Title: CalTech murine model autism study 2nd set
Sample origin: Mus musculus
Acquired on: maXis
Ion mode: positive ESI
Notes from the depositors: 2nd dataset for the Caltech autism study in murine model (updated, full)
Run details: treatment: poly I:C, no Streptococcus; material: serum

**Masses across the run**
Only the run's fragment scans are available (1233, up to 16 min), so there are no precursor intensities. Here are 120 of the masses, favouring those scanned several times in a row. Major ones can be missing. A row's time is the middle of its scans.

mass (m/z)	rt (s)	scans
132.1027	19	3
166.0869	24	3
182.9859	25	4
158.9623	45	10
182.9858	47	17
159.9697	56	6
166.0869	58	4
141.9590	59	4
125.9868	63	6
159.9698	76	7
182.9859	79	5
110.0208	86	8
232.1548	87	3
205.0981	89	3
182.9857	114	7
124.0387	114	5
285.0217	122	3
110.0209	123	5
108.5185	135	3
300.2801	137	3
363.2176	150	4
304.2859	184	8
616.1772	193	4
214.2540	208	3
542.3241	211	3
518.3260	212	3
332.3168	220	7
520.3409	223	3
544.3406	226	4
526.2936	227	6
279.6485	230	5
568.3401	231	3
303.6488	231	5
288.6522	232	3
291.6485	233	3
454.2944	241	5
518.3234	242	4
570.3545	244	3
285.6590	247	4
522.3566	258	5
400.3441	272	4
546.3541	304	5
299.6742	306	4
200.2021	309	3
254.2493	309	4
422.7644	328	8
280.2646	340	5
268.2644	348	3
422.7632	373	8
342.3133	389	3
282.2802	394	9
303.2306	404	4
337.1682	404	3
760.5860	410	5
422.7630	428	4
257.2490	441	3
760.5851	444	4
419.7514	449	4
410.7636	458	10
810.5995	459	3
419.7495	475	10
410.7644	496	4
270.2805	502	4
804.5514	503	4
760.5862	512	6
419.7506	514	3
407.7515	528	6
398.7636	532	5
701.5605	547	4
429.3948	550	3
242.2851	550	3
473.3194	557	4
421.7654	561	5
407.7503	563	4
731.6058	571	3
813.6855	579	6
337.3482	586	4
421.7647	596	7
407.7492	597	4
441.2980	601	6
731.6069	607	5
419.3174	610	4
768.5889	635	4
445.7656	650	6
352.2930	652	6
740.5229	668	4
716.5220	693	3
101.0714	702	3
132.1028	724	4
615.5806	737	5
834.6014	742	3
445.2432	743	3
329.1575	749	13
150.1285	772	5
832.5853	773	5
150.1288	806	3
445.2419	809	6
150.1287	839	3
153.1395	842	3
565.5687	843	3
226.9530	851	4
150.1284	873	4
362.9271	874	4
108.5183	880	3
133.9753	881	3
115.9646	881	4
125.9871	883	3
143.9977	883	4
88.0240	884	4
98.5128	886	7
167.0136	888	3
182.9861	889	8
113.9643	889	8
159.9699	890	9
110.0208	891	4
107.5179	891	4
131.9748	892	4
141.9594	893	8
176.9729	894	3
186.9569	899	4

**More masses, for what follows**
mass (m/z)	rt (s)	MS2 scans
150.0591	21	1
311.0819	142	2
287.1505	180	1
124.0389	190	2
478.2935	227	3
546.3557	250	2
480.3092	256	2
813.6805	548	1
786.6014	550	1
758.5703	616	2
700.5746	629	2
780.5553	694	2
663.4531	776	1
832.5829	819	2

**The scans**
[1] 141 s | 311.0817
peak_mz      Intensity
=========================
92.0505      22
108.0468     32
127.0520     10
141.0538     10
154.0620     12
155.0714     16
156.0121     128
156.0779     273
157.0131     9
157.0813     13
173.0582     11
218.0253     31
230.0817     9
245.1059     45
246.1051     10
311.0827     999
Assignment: Level 2: Sulfadimethoxine | C12H14N4O4S | [M+H]+ | COc1cc(NS(=O)(=O)c2ccc(N)cc2)nc(OC)n1 The spectrum does not separate it from Sulfadoxine (COc1ncnc(NS(=O)(=O)c2ccc(N)cc2)c1OC). (Benzenoids > Benzene and substituted derivatives).
Fragment ions:
  92.0505: C6H6N+
  154.0620: C6H8N3O2+
  155.0714: C8H11O3+
  156.0121: C6H6NO2S+
  156.0779: C6H10N3O2+
  218.0253: C9H6N4OS+•
  311.0827: C12H15N4O4S+ precursor

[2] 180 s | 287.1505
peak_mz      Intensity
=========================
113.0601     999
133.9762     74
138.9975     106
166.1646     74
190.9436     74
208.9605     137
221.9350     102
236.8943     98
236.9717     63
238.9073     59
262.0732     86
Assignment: Tentatively C=C(C)C(=O)OCCOCCOCCOC(=O)C(=C)C (C14H22O6, [M+H]+). This scan alone may not settle the call. (p = 0.68).
Fragment ions:
  113.0601: C6H9O2+
Structure candidates for C14H22O6 [M+H]+, most likely first:
  0.68 C=C(C)C(=O)OCCOCCOCCOC(=O)C(=C)C
  0.32 something else

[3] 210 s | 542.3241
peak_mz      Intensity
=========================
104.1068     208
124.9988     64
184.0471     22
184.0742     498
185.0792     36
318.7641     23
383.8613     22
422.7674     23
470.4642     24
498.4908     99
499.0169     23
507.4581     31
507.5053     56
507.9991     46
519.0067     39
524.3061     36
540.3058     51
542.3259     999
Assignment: lysophosphatidylcholine; LPC 20:5; C28H48NO7P; [M+H]+. Double-bond position and branching are not determined.
Fragment ions:
  104.1068: C5H14NO+
  124.9988: C2H6O4P+
  184.0742: C5H15NO4P+
  542.3259: C28H49NO7P+ precursor

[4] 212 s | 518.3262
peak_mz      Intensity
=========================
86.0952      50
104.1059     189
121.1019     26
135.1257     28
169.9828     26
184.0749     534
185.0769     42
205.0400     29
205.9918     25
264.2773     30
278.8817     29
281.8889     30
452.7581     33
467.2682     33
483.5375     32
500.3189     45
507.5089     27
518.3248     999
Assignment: [M+H]+ of LPC 18:3, C26H48NO7P (rule-based lipid annotation).
Fragment ions:
  104.1059: C5H14NO+
  121.1019: C9H13+
  518.3248: C26H49NO7P+ precursor

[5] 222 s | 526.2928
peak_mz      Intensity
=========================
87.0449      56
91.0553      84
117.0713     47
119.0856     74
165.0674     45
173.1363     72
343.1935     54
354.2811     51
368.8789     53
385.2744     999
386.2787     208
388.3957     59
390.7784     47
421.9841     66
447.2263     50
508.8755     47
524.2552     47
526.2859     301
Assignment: Level 3: LPE 22:6 | C27H44NO7P | [M+H]+. Double-bond position and branching are not determined.
Fragment ions:
  87.0449: C4H7O2+
  91.0553: C7H7+
  117.0713: C9H9+
  119.0856: C9H11+
  165.0674: C6H14O3P+
  354.2811: C24H36NO+
  385.2744: C25H37O3+

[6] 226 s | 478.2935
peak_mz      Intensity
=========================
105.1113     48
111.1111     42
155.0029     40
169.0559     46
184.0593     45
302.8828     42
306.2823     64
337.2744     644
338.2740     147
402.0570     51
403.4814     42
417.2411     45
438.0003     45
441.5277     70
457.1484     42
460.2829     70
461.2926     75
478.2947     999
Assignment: Lipid: LPE 18:2 (C23H44NO7P, [M+H]+). The chain is known only by its carbons and double bonds.
Fragment ions:
  184.0593: C8H10NO4+
  337.2744: C21H37O3+
  417.2411: C21H38O6P+ loss of C2H7NO
  460.2829: C23H43NO6P+ loss of H2O
  478.2947: C23H45NO7P+ precursor

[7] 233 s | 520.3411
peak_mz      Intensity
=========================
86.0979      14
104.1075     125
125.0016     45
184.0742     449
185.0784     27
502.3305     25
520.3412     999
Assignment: Fragments are those of a lysophosphatidylcholine. Mass fits LPC 18:2, C26H50NO7P, as [M+H]+.
Fragment ions:
  104.1075: C5H14NO+
  184.0742: C5H15NO4P+
  502.3305: C26H49NO6P+ loss of H2O
  520.3412: C26H51NO7P+ precursor

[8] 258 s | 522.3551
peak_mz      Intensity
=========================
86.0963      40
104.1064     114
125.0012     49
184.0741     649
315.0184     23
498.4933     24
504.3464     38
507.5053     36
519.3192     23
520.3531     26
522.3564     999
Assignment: Fragments are those of a lysophosphatidylcholine. Mass fits LPC 18:1, C26H52NO7P, as [M+H]+.
Fragment ions:
  86.0963: C5H12N+
  104.1064: C5H14NO+
  125.0012: C2H6O4P+
  184.0741: C5H15NO4P+
  504.3464: C26H51NO6P+ loss of H2O
  522.3564: C26H53NO7P+ precursor

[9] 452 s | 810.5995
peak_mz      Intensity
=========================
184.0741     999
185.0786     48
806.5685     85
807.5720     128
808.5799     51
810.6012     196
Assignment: [M+H]+ of PC 38:4, C46H84NO8P (rule-based lipid annotation).
Fragment ions:
  184.0741: C5H15NO4P+
  810.6012: C46H85NO8P+ precursor

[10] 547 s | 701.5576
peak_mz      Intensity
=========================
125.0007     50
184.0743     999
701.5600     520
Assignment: sphingomyelin; SM 34:2;O2; C39H77N2O6P; [M+H]+. Only the total of carbons and double bonds is known.
Fragment ions:
  125.0007: C2H6O4P+
  184.0743: C5H15NO4P+
  701.5600: C39H78N2O6P+ precursor

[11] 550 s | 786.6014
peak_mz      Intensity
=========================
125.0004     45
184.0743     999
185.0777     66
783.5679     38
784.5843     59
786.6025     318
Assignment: [M+H]+ of PC 36:2, C44H84NO8P (rule-based lipid annotation). Only the total of carbons and double bonds is known.
Fragment ions:
  125.0004: C2H6O4P+
  184.0743: C5H15NO4P+
  786.6025: C44H85NO8P+ precursor

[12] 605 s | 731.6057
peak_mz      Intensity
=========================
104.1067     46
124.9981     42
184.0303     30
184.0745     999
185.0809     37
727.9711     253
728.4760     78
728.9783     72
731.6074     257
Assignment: Lipid: SM 36:1;O2 (C41H83N2O6P, [M+H]+). Sum composition; the individual chains are not resolved.
Fragment ions:
  104.1067: C5H14NO+
  124.9981: C4HN2O3+
  184.0745: C5H15NO4P+
  731.6074: C41H84N2O6P+ precursor

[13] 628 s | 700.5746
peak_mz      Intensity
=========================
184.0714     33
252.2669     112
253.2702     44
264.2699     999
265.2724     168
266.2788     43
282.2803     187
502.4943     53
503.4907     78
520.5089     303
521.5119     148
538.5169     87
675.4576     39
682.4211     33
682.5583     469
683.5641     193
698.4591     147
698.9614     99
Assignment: hexosylceramide; HexCer 18:1;O2/16:0; C40H77NO8; [M+H]+.
Fragment ions:
  264.2699: C18H34N+
  282.2803: C18H36NO+
  520.5089: C34H66NO2+
  538.5169: C34H68NO3+
  682.5583: C40H76NO7+ loss of H2O

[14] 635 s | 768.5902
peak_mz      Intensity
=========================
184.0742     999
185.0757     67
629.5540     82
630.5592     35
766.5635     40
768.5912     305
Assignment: Lipid: PC O-36:4 (C44H82NO7P, [M+H]+). Sum composition; the individual chains are not resolved.
Fragment ions:
  184.0742: C5H15NO4P+
  629.5540: C41H73O4+
  768.5912: C44H83NO7P+ precursor

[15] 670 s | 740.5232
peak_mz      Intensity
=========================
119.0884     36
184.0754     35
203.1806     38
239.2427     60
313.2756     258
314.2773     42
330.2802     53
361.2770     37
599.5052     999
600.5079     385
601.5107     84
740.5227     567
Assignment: Level 3: PE 36:4 | C41H74NO8P | [M+H]+.
Fragment ions:
  313.2756: C19H37O3+
  330.2802: C22H36NO+
  599.5052: C39H67O4+
  740.5227: C41H75NO8P+ precursor

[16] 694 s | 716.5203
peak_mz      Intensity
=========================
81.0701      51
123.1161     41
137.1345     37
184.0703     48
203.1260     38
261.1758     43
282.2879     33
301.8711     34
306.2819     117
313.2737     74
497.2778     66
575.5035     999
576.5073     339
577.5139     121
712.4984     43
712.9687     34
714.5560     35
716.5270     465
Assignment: [M+H]+ of PE 34:2, C39H74NO8P (rule-based lipid annotation).
Fragment ions:
  81.0701: C6H9+
  123.1161: C9H15+
  306.2819: C20H36NO+
  313.2737: C19H37O3+
  575.5035: C37H67O4+
  716.5270: C39H75NO8P+ precursor

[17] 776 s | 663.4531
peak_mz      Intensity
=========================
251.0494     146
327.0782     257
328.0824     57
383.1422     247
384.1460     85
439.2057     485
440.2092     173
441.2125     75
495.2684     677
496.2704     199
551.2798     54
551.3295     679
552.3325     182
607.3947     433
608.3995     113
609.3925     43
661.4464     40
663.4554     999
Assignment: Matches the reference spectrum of Tris(2,4-di-tert-butylphenyl)phosphate. Formula C42H63O4P, ion [M+H]+, structure CC(C)(C)c1ccc(OP(=O)(Oc2ccc(C(C)(C)C)cc2C(C)(C)C)Oc2ccc(C(C)(C)C)cc2C(C)(C)C)c(C(C)(C)C)c1. Regioisomers cannot be ruled out by MS2. (Organic acids and derivatives / Organic phosphoric acids and derivatives).
Fragment ions:
  327.0782: C18H16O4P+
  383.1422: C22H24O4P+
  439.2057: C26H32O4P+
  495.2684: C30H40O4P+
  551.3295: C34H48O4P+
  607.3947: C38H56O4P+ loss of C4H8
  663.4554: C42H64O4P+ precursor

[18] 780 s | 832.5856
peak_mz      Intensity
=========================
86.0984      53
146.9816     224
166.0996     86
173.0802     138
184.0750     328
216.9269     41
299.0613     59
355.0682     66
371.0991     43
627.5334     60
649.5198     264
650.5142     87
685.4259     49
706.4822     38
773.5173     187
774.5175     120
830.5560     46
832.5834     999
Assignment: Probably PC 40:7, C48H82NO8P, as [M+H]+. (p = 0.89).
Fragment ions:
  173.0802: C8H13O4+
  627.5334: C41H71O4+
  706.4822: C40H69NO7P+
  773.5173: C45H74O8P+ loss of C3H9N
  774.5175: C45H75O8P+•
  832.5834: C48H83NO8P+ precursor

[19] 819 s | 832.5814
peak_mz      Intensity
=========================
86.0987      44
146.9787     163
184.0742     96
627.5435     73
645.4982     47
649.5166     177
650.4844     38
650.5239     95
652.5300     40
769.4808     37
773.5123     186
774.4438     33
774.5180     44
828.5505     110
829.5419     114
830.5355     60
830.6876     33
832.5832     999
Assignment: Probably PC O-38:5;O, C46H84NO8P, as [M+Na]+.

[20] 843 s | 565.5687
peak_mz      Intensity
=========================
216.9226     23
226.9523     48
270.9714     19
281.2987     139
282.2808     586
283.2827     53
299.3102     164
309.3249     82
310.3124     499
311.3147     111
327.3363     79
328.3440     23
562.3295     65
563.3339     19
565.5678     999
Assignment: [M+H]+ of C36H72N2O2; probably N-[2-(hexadecanoylamino)ethyl]octadecanamide, CCCCCCCCCCCCCCCCCC(=O)NCCNC(=O)CCCCCCCCCCCCCCC or a near isomer. (p = 0.74). Class: Fatty Acyls. This scan alone may not settle the call.
Fragment ions:
  282.2808: C18H36NO+
  309.3249: C20H41N2+
  310.3124: C20H40NO+
  327.3363: C20H43N2O+
  565.5678: C36H73N2O2+ precursor

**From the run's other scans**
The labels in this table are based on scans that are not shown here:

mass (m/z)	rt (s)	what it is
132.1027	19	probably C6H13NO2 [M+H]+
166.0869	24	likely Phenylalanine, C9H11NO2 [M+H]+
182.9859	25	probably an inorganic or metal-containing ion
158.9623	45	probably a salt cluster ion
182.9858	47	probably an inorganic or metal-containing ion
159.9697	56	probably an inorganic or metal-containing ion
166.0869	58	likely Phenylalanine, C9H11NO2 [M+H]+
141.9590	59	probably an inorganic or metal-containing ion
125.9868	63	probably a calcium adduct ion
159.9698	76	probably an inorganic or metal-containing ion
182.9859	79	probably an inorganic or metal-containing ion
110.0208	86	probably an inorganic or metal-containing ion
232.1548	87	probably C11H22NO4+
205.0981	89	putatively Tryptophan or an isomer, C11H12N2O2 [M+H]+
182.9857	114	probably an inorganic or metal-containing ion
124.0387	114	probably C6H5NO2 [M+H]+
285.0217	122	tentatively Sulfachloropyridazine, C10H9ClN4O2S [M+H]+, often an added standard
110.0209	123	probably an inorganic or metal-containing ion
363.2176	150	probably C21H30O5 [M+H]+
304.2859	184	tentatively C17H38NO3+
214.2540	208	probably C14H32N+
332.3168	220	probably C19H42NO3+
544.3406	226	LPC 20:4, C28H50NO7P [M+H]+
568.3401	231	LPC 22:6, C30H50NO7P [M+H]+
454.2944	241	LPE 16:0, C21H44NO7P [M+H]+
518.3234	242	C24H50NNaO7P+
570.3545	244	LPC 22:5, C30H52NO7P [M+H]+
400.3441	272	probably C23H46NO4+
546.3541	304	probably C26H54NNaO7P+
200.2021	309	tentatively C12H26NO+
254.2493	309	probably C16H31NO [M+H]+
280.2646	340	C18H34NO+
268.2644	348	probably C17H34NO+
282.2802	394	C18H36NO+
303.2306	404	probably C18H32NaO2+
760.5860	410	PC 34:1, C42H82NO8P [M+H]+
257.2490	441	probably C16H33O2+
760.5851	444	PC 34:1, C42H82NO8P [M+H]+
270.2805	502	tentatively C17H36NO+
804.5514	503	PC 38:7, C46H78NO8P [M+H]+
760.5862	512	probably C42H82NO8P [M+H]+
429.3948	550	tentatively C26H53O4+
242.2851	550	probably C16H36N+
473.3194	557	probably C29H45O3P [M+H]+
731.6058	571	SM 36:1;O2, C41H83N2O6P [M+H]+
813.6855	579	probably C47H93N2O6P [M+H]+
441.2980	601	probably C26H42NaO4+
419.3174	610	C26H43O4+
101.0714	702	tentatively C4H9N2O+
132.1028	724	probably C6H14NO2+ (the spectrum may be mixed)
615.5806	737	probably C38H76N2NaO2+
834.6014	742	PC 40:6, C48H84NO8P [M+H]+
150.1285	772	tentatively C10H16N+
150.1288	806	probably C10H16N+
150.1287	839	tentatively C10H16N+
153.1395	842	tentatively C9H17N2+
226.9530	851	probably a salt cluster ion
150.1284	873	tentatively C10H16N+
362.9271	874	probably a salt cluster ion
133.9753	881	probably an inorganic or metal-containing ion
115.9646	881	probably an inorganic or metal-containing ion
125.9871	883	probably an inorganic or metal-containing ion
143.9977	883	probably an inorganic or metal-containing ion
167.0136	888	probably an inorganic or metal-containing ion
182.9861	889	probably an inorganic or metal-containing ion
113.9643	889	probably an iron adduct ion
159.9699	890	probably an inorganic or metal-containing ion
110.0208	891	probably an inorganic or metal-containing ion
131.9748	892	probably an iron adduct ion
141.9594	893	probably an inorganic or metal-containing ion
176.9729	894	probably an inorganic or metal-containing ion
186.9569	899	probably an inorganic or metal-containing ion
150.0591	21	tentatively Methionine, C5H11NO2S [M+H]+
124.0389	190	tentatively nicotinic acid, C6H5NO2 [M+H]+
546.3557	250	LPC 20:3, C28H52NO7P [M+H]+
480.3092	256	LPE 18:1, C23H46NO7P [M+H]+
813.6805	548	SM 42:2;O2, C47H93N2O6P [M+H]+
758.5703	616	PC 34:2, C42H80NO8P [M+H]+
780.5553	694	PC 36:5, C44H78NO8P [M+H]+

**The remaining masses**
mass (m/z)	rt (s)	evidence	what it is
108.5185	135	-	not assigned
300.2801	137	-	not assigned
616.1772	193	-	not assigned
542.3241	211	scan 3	LPC 20:5, C28H48NO7P [M+H]+
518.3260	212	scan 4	LPC 18:3, C26H48NO7P [M+H]+
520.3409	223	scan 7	LPC 18:2, C26H50NO7P [M+H]+
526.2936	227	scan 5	LPE 22:6, C27H44NO7P [M+H]+
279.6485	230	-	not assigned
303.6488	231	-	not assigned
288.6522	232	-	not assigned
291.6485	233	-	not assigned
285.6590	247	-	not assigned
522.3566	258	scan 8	LPC 18:1, C26H52NO7P [M+H]+
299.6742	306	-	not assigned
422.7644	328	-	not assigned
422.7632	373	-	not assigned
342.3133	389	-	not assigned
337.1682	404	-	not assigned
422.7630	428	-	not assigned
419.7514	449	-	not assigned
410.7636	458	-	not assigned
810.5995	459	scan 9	PC 38:4, C46H84NO8P [M+H]+
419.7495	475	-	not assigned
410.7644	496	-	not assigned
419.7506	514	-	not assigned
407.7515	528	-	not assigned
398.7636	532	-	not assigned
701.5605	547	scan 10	SM 34:2;O2, C39H77N2O6P [M+H]+
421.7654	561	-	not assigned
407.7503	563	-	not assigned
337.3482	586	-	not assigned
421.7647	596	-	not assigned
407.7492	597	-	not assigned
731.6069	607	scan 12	SM 36:1;O2, C41H83N2O6P [M+H]+
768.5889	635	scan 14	PC O-36:4, C44H82NO7P [M+H]+
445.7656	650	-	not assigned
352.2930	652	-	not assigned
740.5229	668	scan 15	PE 36:4, C41H74NO8P [M+H]+
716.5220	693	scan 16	PE 34:2, C39H74NO8P [M+H]+
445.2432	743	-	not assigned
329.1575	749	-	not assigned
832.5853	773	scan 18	likely PC 40:7, C48H82NO8P [M+H]+
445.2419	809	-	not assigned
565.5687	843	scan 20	likely N-[2-(hexadecanoylamino)ethyl]octadecanamide or an isomer, C36H72N2O2 [M+H]+, usually a lab contaminant
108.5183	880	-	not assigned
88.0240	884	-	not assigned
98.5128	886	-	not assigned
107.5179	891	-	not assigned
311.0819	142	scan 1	putatively Sulfadimethoxine or an isomer, C12H14N4O4S [M+H]+, often an added standard
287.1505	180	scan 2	tentatively C=C(C)C(=O)OCCOCCOCCOC(=O)C(=C)C, C14H22O6 [M+H]+, usually a lab contaminant
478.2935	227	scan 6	LPE 18:2, C23H44NO7P [M+H]+
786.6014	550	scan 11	PC 36:2, C44H84NO8P [M+H]+
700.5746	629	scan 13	HexCer 18:1;O2/16:0, C40H77NO8 [M+H]+
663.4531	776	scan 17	putatively Tris(2,4-di-tert-butylphenyl)phosphate, C42H63O4P [M+H]+, usually a lab contaminant
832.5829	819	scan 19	likely PC O-38:5;O, C46H84NO8P [M+Na]+

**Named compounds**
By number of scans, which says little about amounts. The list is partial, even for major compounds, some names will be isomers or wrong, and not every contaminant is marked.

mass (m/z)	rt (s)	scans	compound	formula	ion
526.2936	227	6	LPE 22:6	C27H44NO7P	[M+H]+
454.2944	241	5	LPE 16:0	C21H44NO7P	[M+H]+
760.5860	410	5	PC 34:1	C42H82NO8P	[M+H]+
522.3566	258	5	LPC 18:1	C26H52NO7P	[M+H]+
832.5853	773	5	likely PC 40:7	C48H82NO8P	[M+H]+
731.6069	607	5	SM 36:1;O2	C41H83N2O6P	[M+H]+
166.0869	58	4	likely Phenylalanine	C9H11NO2	[M+H]+
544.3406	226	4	LPC 20:4	C28H50NO7P	[M+H]+
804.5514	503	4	PC 38:7	C46H78NO8P	[M+H]+
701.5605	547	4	SM 34:2;O2	C39H77N2O6P	[M+H]+
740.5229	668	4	PE 36:4	C41H74NO8P	[M+H]+
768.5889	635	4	PC O-36:4	C44H82NO7P	[M+H]+
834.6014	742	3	PC 40:6	C48H84NO8P	[M+H]+
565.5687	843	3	likely N-[2-(hexadecanoylamino)ethyl]octadecanamide or an isomer, usually a lab contaminant	C36H72N2O2	[M+H]+
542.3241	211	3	LPC 20:5	C28H48NO7P	[M+H]+
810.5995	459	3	PC 38:4	C46H84NO8P	[M+H]+
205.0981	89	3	putatively Tryptophan or an isomer	C11H12N2O2	[M+H]+
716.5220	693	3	PE 34:2	C39H74NO8P	[M+H]+
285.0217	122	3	tentatively Sulfachloropyridazine, often an added standard	C10H9ClN4O2S	[M+H]+
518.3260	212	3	LPC 18:3	C26H48NO7P	[M+H]+
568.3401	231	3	LPC 22:6	C30H50NO7P	[M+H]+
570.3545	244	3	LPC 22:5	C30H52NO7P	[M+H]+
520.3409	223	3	LPC 18:2	C26H50NO7P	[M+H]+
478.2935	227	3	LPE 18:2	C23H44NO7P	[M+H]+
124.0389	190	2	tentatively nicotinic acid	C6H5NO2	[M+H]+
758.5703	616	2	PC 34:2	C42H80NO8P	[M+H]+
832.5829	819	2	likely PC O-38:5;O	C46H84NO8P	[M+Na]+
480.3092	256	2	LPE 18:1	C23H46NO7P	[M+H]+
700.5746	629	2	HexCer 18:1;O2/16:0	C40H77NO8	[M+H]+
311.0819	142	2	putatively Sulfadimethoxine or an isomer, often an added standard	C12H14N4O4S	[M+H]+
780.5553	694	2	PC 36:5	C44H78NO8P	[M+H]+
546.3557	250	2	LPC 20:3	C28H52NO7P	[M+H]+
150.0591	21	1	tentatively Methionine	C5H11NO2S	[M+H]+
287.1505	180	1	tentatively C=C(C)C(=O)OCCOCCOCCOC(=O)C(=C)C, usually a lab contaminant	C14H22O6	[M+H]+
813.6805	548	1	SM 42:2;O2	C47H93N2O6P	[M+H]+
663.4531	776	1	putatively Tris(2,4-di-tert-butylphenyl)phosphate, usually a lab contaminant	C42H63O4P	[M+H]+
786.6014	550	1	PC 36:2	C44H84NO8P	[M+H]+